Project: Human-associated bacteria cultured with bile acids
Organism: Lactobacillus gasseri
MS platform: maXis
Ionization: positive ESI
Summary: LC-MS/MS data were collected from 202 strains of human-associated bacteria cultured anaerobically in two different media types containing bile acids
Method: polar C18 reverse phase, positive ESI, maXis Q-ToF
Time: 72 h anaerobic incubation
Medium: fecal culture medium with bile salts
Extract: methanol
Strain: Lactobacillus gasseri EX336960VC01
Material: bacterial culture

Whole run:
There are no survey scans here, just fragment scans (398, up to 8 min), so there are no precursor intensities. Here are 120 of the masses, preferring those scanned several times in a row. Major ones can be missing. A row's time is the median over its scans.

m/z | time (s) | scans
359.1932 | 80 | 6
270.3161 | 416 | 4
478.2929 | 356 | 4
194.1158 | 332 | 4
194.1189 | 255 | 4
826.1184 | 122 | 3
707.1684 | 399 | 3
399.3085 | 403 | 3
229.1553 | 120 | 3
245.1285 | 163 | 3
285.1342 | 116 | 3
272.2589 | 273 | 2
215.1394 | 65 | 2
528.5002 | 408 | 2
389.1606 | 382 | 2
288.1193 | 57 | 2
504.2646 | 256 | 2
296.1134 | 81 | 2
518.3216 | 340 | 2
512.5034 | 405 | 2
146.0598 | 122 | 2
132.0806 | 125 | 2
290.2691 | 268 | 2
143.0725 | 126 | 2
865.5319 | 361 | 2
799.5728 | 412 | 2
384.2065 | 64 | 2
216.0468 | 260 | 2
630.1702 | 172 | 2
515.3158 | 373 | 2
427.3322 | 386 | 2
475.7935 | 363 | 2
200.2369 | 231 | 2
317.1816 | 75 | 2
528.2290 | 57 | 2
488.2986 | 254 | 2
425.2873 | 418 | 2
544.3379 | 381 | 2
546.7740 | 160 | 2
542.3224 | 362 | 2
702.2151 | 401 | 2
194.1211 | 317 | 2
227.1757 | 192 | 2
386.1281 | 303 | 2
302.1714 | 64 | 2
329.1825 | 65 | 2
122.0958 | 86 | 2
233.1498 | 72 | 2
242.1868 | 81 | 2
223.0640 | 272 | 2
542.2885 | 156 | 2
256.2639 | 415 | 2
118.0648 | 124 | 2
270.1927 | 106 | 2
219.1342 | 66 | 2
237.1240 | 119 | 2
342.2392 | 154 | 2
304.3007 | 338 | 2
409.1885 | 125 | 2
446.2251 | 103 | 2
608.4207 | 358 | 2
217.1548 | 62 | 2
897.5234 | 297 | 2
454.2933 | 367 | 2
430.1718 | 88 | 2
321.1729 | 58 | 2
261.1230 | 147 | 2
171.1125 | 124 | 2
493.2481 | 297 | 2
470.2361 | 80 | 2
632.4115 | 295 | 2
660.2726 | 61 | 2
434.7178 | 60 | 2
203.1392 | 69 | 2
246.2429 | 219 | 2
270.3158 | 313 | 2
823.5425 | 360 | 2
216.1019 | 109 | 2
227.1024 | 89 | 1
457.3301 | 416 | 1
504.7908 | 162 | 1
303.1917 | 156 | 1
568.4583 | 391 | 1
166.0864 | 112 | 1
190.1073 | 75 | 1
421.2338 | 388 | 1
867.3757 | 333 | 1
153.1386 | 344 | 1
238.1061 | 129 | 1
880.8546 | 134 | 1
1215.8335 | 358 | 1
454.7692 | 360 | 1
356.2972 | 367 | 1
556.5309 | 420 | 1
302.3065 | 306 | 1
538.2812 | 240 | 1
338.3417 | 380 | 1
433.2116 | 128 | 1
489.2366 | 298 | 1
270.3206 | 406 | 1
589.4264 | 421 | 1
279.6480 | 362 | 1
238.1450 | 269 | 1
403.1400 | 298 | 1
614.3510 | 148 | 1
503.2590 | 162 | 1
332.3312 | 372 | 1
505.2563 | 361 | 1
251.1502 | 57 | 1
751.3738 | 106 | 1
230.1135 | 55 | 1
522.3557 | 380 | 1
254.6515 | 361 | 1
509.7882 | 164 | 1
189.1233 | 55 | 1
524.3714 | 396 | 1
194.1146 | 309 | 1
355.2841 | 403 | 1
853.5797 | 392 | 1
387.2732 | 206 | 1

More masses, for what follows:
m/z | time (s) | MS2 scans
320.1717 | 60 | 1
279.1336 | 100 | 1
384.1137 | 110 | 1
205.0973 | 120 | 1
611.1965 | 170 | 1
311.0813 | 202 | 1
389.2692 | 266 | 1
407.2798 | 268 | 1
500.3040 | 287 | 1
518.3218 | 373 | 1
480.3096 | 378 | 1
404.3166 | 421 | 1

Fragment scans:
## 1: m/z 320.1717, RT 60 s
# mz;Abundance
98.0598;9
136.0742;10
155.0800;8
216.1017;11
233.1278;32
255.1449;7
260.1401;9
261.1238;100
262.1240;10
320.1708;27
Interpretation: Tentatively N=C(N)NCCCC1NC(=O)C(Cc2ccc(O)cc2)NC1=O or a related isomer (C15H21N5O3, [M+H]+). Estimated probability 0.65.
Peak assignments:
98.0598 C5H8NO+
136.0742 C6H8N4+•
216.1017 C13H14NO2+ (C2H8N4O lost)
233.1278 C13H17N2O2+ (C2H5N3O lost)
255.1449 C11H19N4O3+ (C4H3N lost)
260.1401 C14H18N3O2+ (CH4N2O lost)
261.1238 C14H17N2O3+ (CH5N3 lost)
320.1708 C15H22N5O3+ (precursor)

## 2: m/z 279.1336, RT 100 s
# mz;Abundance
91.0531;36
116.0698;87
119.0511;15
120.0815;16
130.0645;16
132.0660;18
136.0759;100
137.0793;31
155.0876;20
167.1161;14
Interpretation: Tentatively tyrosyl-proline, NC(Cc1ccc(O)cc1)C(=O)N1CCCC1C(=O)O or a related isomer (C14H18N2O4, [M+H]+). Estimated probability 0.64. Likely class: Carboxylic acids and derivatives.
Peak assignments:
91.0531 C7H7+ (C7H12N2O4 lost)
116.0698 C5H10NO2+ (C9H9NO2 lost)
120.0815 C8H10N+ (C6H9NO4 lost)
130.0645 C9H8N+ (C5H11NO4 lost)
132.0660 C5H10NO3+ (C9H9NO lost)
136.0759 C8H10NO+ (C6H9NO3 lost)
Ranked candidates for C14H18N2O4 [M+H]+:
0.34 tyrosyl-proline, NC(Cc1ccc(O)cc1)C(=O)N1CCCC1C(=O)O
0.66 not listed

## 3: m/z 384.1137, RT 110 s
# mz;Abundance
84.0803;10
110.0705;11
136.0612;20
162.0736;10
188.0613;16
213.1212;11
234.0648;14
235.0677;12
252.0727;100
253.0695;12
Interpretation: Tentatively S-N6-succinyladenosine, O=C(O)CC(Nc1ncnc2c1ncn2C1OC(CO)C(O)C1O)C(=O)O or a related isomer (C14H17N5O8, [M+H]+). Estimated probability 0.68.
Peak assignments:
84.0803 C5H10N+
110.0705 C5H8N3+
213.1212 C8H15N5O2+•
235.0677 C6H11N4O6+ (C8H7NO2 lost)
252.0727 C9H10N5O4+ (C5H8O4 lost)
Ranked candidates for C14H17N5O8 [M+H]+:
0.45 S-N6-succinyladenosine, O=C(O)CC(Nc1ncnc2c1ncn2C1OC(CO)C(O)C1O)C(=O)O
0.55 not listed

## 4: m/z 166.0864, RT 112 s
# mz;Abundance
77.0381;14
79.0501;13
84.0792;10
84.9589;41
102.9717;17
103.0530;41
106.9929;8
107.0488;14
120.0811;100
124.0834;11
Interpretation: [M+H]+ of C9H11NO2, probably Phenylalanine, NC(Cc1ccccc1)C(=O)O. This scan alone may not settle the call. Estimated probability 0.82.
Peak assignments:
77.0381 C6H5+ phenyl
107.0488 C7H7O+ (C2H5NO lost)
120.0811 C8H10N+ phenylalanine immonium
Ranked candidates for C9H11NO2 [M+H]+:
0.82 Phenylalanine, NC(Cc1ccccc1)C(=O)O
0.18 not listed

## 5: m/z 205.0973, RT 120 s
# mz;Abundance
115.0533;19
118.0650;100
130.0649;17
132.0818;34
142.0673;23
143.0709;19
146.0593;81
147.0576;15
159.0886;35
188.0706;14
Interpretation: [M+H]+ of C11H12N2O2, probably Tryptophan, NC(Cc1c[nH]c2ccccc12)C(=O)O. Estimated probability 0.76. Likely class: Indoles and derivatives. This scan alone may not settle the call.
Peak assignments:
115.0533 C9H7+ (C2H6N2O2 lost)
118.0650 C8H8N+ from *c1c[nH]c2ccccc12
130.0649 C9H8N+ indolylmethyl (quinolinium)
146.0593 C9H8NO+ (C2H5NO lost)
188.0706 C11H10NO2+ (NH3 lost)
Ranked candidates for C11H12N2O2 [M+H]+:
0.76 Tryptophan, NC(Cc1c[nH]c2ccccc12)C(=O)O
0.24 not listed

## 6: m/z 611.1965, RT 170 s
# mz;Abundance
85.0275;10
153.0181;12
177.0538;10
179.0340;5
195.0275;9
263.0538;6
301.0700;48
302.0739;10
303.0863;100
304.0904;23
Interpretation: Level 3: C28H34O15 | [M+H]+ | Hesperidin or isomer | COc1ccc(C2CC(=O)c3c(O)cc(OC4OC(COC5OC(C)C(O)C(O)C5O)C(O)C(O)C4O)cc3O2)cc1O The isomer Neohesperidin (COc1ccc(C2CC(=O)c3c(O)cc(OC4OC(CO)C(O)C(O)C4OC4OC(C)C(O)C(O)C4O)cc3O2)cc1O) fits about as well. Class: Phenylpropanoids and polyketides / Flavonoids.
Peak assignments:
85.0275 C4H5O2+
153.0181 C7H5O4+
177.0538 C10H9O3+
179.0340 C9H7O4+
195.0275 C9H7O5+
263.0538 C13H11O6+
301.0700 C16H13O6+
303.0863 C16H15O6+

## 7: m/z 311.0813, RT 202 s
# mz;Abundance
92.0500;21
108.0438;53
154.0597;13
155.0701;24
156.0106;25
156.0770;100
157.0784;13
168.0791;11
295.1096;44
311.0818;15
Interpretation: [M+H]+ of C12H14N4O4S; best candidate, uncertain: Sulfadimethoxine, COc1cc(NS(=O)(=O)c2ccc(N)cc2)nc(OC)n1. Estimated probability 0.56. Likely class: Benzene and substituted derivatives.
Peak assignments:
92.0500 C6H6N+
108.0438 C6H6NO+
155.0701 C8H11O3+ (C4H4N4OS lost)
156.0106 C6H6NO2S+ (C6H9N3O2 lost)
156.0770 C6H10N3O2+ (C6H5NO2S lost)
311.0818 C12H15N4O4S+ (precursor)
Ranked candidates for C12H14N4O4S [M+H]+:
0.56 Sulfadimethoxine, COc1cc(NS(=O)(=O)c2ccc(N)cc2)nc(OC)n1
0.11 Sulfadoxine, COc1ncnc(NS(=O)(=O)c2ccc(N)cc2)c1OC
0.06 sulphamoprine, COc1cc(OC)nc(NS(=O)(=O)c2ccc(N)cc2)n1
0.27 not listed

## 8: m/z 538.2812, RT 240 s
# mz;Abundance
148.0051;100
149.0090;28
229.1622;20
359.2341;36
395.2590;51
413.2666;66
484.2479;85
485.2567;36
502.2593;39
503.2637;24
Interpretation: Tentatively Taurocholic acid, CC(CCC(=O)NCCS(=O)(=O)O)C1CCC2C3C(O)CC4CC(O)CCC4(C)C3CC(O)C12C or a related isomer (C26H45NO7S, [M+Na]+). Estimated probability 0.57. Likely class: Steroids and steroid derivatives.
Peak assignments:
148.0051 C4H6NO3S+
229.1622 C13H25OS+
485.2567 C25H41O7S+ (CH4NNa lost)

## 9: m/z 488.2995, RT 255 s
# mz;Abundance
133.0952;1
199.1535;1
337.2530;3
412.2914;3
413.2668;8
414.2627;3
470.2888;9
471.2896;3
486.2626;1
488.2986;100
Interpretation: Tentatively glycocholic acid, CC(CCC(=O)NCC(=O)O)C1CCC2C3C(O)CC4CC(O)CCC4(C)C3CC(O)C12C or a related isomer (C26H43NO6, [M+Na]+). Estimated probability 0.57. Likely class: Steroids and steroid derivatives.
Peak assignments:
337.2530 C24H33O+
470.2888 C26H41NNaO5+ (H2O lost)
488.2986 C26H43NNaO6+ (precursor)

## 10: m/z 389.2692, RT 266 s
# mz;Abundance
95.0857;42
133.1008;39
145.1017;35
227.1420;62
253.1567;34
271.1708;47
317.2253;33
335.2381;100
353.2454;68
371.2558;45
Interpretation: [M+H-H2O]+ of C24H38O5, probably 7-Ketodeoxycholic acid, CC(CCC(=O)O)C1CCC2C3C(=O)CC4CC(O)CCC4(C)C3CC(O)C12C. Estimated probability 0.71. Likely class: Steroids and steroid derivatives.
Peak assignments:
95.0857 C7H11+
133.1008 C10H13+
145.1017 C11H13+
227.1420 C16H19O+ (C8H18O3 lost)
317.2253 C24H29+
335.2381 C24H31O+ (3 H2O lost)
353.2454 C24H33O2+ (2 H2O lost)
371.2558 C24H35O3+ (H2O lost)
Ranked candidates:
0.71 7-Ketodeoxycholic acid, CC(CCC(=O)O)C1CCC2C3C(=O)CC4CC(O)CCC4(C)C3CC(O)C12C as [M+H-H2O]+
0.04 9(11),(5beta)-Cholenic acid-3alpha-ol-12-one, CC(CCC(=O)O)C1CCC2C3CCC4CC(O)CCC4(C)C3=CC(=O)C12C as [M+H]+
0.25 not listed

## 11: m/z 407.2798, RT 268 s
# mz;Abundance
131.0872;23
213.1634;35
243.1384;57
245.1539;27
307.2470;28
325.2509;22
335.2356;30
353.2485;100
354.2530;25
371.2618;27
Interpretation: [M+H]+ of C24H38O5, probably 3-alpha-7-beta-12-keto, CC(CCC(=O)O)C1CCC2C3C(O)CC4CC(O)CCC4(C)C3CC(=O)C12C. Estimated probability 0.77. Likely class: Steroids and steroid derivatives.
Peak assignments:
213.1634 C16H21+ (C8H18O5 lost)
245.1539 C16H21O2+ (C8H18O3 lost)
307.2470 C16H35O5+ (C8H4 lost)
325.2509 C23H33O+
335.2356 C24H31O+
353.2485 C24H33O2+ (3 H2O lost)
Ranked candidates for C24H38O5 [M+H]+:
0.77 3-alpha-7-beta-12-keto, CC(CCC(=O)O)C1CCC2C3C(O)CC4CC(O)CCC4(C)C3CC(=O)C12C
0.03 CC(CCC(=O)O)C1CC(=O)C2C3CCC4CC(O)CCC4(C)C3CC(O)C12C
0.20 not listed

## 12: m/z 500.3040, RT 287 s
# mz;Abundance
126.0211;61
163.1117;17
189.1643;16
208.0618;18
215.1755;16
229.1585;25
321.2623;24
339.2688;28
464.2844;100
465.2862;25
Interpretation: Tentatively Taurodeoxycholic acid, CC(CCC(=O)NCCS(=O)(=O)O)C1CCC2C3CCC4CC(O)CCC4(C)C3CC(O)C12C or a related isomer (C26H45NO6S, [M+H]+). Estimated probability 0.56. Likely class: Steroids and steroid derivatives.
Peak assignments:
126.0211 C2H8NO3S+
163.1117 C11H15O+
189.1643 C14H21+
229.1585 C16H21O+
339.2688 C24H35O+
464.2844 C26H42NO4S+ (2 H2O lost)
Ranked candidates for C26H45NO6S [M+H]+:
0.26 Taurodeoxycholic acid, CC(CCC(=O)NCCS(=O)(=O)O)C1CCC2C3CCC4CC(O)CCC4(C)C3CC(O)C12C
0.09 CC(CCC(=O)NCCS(=O)(=O)O)C1CCC2C1C(C)CC1C2C(O)CC2CC(O)CCC21C
0.04 Taurochenodeoxycholic acid, CC(CCC(=O)NCCS(=O)(=O)O)C1CCC2C3C(O)CC4CC(O)CCC4(C)C3CCC12C
0.61 not listed

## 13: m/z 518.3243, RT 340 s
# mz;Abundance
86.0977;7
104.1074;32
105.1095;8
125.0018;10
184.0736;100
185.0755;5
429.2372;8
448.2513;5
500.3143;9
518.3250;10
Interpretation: lysophosphatidylcholine; LPC 18:3; C26H48NO7P; [M+H]+. The chain is known only by its carbons and double bonds.
Peak assignments:
104.1074 C5H14NO+
184.0736 C5H15NO4P+
429.2372 C22H38O6P+ (C4H11NO lost)
500.3143 C26H47NO6P+ (H2O lost)
518.3250 C26H49NO7P+ (precursor)

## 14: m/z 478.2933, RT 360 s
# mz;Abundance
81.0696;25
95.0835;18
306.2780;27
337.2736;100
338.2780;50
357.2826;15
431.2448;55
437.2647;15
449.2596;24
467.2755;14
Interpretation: [M+H]+ of LPE 18:2, C23H44NO7P (rule-based lipid annotation).
Peak assignments:
81.0696 C6H9+
306.2780 C20H36NO+ (C3H9O6P lost)
337.2736 C21H37O3+ (C2H8NO4P lost)
431.2448 C21H38NO6P+•
437.2647 C21H42O7P+ (C2H3N lost)

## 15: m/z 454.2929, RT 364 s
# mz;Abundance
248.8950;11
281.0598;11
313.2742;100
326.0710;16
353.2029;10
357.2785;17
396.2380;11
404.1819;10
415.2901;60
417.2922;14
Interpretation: Level 3: LPE 16:0 | C21H44NO7P | [M+H]+.
Peak assignments:
313.2742 C19H37O3+ (C2H8NO4P lost)

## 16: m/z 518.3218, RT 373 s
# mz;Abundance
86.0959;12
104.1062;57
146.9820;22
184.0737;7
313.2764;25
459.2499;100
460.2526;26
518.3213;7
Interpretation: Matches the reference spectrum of LPC 16:0: C24H50NO7P, ion [M+Na]+. (lysophosphatidylcholine).
Peak assignments:
86.0959 C5H12N+
104.1062 C5H14NO+
146.9820 C2H5NaO4P+
313.2764 C22H35N+•
459.2499 C21H41NaO7P+ (C3H9N lost)
518.3213 C24H50NNaO7P+ (precursor)

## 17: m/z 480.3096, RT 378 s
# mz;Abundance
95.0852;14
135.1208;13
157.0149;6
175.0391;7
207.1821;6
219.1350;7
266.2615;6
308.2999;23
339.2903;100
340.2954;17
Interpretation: LPE 18:1, C23H46NO7P, [M+H]+; lysophosphatidylethanolamine by its class-specific fragments.
Peak assignments:
95.0852 C7H11+
175.0391 C10H7O3+
339.2903 C21H39O3+ (C2H8NO4P lost)

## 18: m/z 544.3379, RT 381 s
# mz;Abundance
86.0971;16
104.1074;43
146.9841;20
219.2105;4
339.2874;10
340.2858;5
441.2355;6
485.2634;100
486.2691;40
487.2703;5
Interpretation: Level 3: C26H52NO7P | [M+Na]+ | LPC 18:1 or isomer. Compound class: lysophosphatidylcholine.
Peak assignments:
86.0971 C5H12N+
104.1074 C5H14NO+
146.9841 C4H4O4P+
441.2355 C21H39NaO6P+ (C5H13NO lost)
485.2634 C23H43NaO7P+ (C3H9N lost)

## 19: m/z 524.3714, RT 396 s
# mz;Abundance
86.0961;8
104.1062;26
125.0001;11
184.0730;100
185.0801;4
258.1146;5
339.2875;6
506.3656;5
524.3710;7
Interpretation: LPC 18:0, C26H54NO7P, [M+H]+; lysophosphatidylcholine by its class-specific fragments. Branching and the place of the chain on the backbone are not determined.
Peak assignments:
86.0961 C5H12N+
104.1062 C5H14NO+
125.0001 C2H6O4P+
184.0730 C5H15NO4P+
185.0801 C9H13O4+
339.2875 C21H39O3+
524.3710 C26H55NO7P+ (precursor)

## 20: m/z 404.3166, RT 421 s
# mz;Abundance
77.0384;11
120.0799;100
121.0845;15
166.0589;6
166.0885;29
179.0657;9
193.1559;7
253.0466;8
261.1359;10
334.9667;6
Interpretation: [M+H]+ of C25H41NO3; probably Phe-C16:0, CCCCCCCCCCCCCCCC(=O)NC(Cc1ccccc1)C(=O)O or a near isomer. Estimated probability 0.74. Likely class: Carboxylic acids and derivatives.
Peak assignments:
77.0384 C6H5+
120.0799 C8H10N+
Ranked candidates for C25H41NO3 [M+H]+:
0.45 Phe-C16:0, CCCCCCCCCCCCCCCC(=O)NC(Cc1ccccc1)C(=O)O
0.55 not listed

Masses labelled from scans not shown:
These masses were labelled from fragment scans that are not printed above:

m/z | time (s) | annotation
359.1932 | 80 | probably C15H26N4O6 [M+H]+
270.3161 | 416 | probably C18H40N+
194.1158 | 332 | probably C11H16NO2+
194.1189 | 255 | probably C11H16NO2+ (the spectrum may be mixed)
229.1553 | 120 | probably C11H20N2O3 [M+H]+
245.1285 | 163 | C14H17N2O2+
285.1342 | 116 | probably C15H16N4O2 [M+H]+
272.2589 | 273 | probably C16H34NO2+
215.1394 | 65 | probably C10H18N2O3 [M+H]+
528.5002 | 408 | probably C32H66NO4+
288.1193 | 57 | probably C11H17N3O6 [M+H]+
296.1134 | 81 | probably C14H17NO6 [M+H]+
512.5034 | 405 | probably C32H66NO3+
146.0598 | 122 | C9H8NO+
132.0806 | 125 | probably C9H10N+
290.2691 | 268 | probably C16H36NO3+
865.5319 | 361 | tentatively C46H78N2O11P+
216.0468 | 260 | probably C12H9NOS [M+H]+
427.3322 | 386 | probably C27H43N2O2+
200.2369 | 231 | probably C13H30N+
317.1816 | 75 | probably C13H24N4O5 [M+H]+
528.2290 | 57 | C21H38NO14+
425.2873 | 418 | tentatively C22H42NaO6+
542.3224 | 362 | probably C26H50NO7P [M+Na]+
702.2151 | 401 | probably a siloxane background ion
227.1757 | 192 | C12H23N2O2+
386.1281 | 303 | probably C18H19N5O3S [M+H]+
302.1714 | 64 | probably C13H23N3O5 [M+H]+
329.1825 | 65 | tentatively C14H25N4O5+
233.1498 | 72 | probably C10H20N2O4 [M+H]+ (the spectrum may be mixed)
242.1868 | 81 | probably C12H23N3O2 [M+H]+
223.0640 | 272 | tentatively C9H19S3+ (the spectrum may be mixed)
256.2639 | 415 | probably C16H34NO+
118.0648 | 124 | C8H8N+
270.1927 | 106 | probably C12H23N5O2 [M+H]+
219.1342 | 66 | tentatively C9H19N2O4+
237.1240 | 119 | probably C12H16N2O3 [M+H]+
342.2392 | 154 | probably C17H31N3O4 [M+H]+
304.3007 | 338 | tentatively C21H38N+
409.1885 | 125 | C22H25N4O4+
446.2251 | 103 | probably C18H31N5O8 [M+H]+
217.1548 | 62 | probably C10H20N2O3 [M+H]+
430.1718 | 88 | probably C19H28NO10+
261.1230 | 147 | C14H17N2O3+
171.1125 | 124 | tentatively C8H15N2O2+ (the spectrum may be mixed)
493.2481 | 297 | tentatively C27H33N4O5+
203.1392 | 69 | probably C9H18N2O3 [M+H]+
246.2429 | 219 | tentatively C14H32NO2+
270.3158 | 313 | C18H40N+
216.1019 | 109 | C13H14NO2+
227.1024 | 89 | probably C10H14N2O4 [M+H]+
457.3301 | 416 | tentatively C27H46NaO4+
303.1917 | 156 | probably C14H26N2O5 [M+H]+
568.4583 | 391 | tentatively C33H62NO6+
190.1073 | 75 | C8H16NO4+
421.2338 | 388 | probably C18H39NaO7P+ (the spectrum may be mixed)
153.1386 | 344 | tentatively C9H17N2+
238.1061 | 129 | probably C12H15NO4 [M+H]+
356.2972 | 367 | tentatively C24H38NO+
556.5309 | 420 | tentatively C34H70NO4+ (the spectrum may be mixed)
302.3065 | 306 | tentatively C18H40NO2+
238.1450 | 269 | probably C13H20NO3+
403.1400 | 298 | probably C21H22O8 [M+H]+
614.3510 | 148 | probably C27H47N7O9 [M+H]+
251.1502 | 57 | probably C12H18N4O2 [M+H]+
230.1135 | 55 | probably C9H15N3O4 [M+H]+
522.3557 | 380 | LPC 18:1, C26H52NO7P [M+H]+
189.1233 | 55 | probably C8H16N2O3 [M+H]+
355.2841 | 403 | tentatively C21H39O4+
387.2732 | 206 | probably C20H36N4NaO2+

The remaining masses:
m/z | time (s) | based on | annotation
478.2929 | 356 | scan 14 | LPE 18:2, C23H44NO7P [M+H]+
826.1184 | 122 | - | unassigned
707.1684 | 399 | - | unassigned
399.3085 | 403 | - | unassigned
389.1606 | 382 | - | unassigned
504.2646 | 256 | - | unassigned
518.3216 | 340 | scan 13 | LPC 18:3, C26H48NO7P [M+H]+
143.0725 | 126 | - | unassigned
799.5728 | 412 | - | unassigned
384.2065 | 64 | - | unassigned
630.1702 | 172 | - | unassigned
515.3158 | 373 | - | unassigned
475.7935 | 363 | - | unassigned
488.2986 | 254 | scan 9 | tentatively glycocholic acid or an isomer, C26H43NO6 [M+Na]+
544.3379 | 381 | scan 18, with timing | probably [M+Na]+ of the molecule that gives 522.3557 (LPC 18:1)
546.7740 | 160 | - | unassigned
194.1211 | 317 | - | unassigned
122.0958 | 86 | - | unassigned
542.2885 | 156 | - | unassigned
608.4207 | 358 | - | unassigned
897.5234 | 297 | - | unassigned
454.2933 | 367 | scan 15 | LPE 16:0, C21H44NO7P [M+H]+
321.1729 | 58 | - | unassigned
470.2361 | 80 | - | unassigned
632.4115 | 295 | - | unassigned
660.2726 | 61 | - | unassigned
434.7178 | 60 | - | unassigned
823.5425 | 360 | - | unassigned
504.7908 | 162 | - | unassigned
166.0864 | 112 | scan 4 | likely Phenylalanine, C9H11NO2 [M+H]+
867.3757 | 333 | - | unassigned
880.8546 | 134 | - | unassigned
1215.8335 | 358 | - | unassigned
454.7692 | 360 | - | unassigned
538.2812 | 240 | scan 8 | tentatively Taurocholic acid or an isomer, C26H45NO7S [M+Na]+
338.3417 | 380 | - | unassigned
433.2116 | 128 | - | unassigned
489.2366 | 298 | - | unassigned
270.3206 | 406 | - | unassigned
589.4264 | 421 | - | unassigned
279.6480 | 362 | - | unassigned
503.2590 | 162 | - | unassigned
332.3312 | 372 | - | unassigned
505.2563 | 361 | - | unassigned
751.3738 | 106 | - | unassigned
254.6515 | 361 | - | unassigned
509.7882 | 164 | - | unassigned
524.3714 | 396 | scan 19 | LPC 18:0, C26H54NO7P [M+H]+
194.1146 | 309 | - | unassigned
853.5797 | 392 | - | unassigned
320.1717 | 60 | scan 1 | tentatively N=C(N)NCCCC1NC(=O)C(Cc2ccc(O)cc2)NC1=O or an isomer, C15H21N5O3 [M+H]+
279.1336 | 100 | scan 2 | tentatively tyrosyl-proline or an isomer, C14H18N2O4 [M+H]+
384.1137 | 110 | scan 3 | tentatively S-N6-succinyladenosine or an isomer, C14H17N5O8 [M+H]+
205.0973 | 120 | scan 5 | likely Tryptophan, C11H12N2O2 [M+H]+
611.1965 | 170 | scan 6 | tentatively Hesperidin or an isomer, C28H34O15 [M+H]+
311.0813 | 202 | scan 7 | tentatively Sulfadimethoxine, C12H14N4O4S [M+H]+, often an added standard
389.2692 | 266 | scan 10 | likely 7-Ketodeoxycholic acid, C24H38O5 [M+H-H2O]+
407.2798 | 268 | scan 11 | likely 3-alpha-7-beta-12-keto, C24H38O5 [M+H]+
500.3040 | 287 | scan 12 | tentatively Taurodeoxycholic acid or an isomer, C26H45NO6S [M+H]+
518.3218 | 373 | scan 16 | putatively LPC 16:0, C24H50NO7P [M+Na]+
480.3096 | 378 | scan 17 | LPE 18:1, C23H46NO7P [M+H]+
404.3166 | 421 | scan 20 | likely Phe-C16:0 or an isomer, C25H41NO3 [M+H]+

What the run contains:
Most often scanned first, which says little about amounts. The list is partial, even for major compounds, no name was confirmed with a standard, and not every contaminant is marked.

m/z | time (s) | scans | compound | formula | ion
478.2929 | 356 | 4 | LPE 18:2 | C23H44NO7P | [M+H]+
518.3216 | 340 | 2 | LPC 18:3 | C26H48NO7P | [M+H]+
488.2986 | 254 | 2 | tentatively glycocholic acid or an isomer | C26H43NO6 | [M+Na]+
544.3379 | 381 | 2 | LPC 18:1 | C26H52NO7P | probably [M+Na]+
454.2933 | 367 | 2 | LPE 16:0 | C21H44NO7P | [M+H]+
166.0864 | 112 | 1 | likely Phenylalanine | C9H11NO2 | [M+H]+
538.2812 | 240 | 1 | tentatively Taurocholic acid or an isomer | C26H45NO7S | [M+Na]+
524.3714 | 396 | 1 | LPC 18:0 | C26H54NO7P | [M+H]+
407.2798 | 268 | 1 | likely 3-alpha-7-beta-12-keto | C24H38O5 | [M+H]+
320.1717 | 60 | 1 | tentatively N=C(N)NCCCC1NC(=O)C(Cc2ccc(O)cc2)NC1=O or an isomer | C15H21N5O3 | [M+H]+
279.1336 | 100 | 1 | tentatively tyrosyl-proline or an isomer | C14H18N2O4 | [M+H]+
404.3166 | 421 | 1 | likely Phe-C16:0 or an isomer | C25H41NO3 | [M+H]+
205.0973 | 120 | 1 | likely Tryptophan | C11H12N2O2 | [M+H]+
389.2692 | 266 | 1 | likely 7-Ketodeoxycholic acid | C24H38O5 | [M+H-H2O]+
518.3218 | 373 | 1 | putatively LPC 16:0 | C24H50NO7P | [M+Na]+
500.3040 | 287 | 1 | tentatively Taurodeoxycholic acid or an isomer | C26H45NO6S | [M+H]+
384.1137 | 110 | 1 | tentatively S-N6-succinyladenosine or an isomer | C14H17N5O8 | [M+H]+
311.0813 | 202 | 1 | tentatively Sulfadimethoxine, often an added standard | C12H14N4O4S | [M+H]+
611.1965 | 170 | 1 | tentatively Hesperidin or an isomer | C28H34O15 | [M+H]+
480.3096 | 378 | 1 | LPE 18:1 | C23H46NO7P | [M+H]+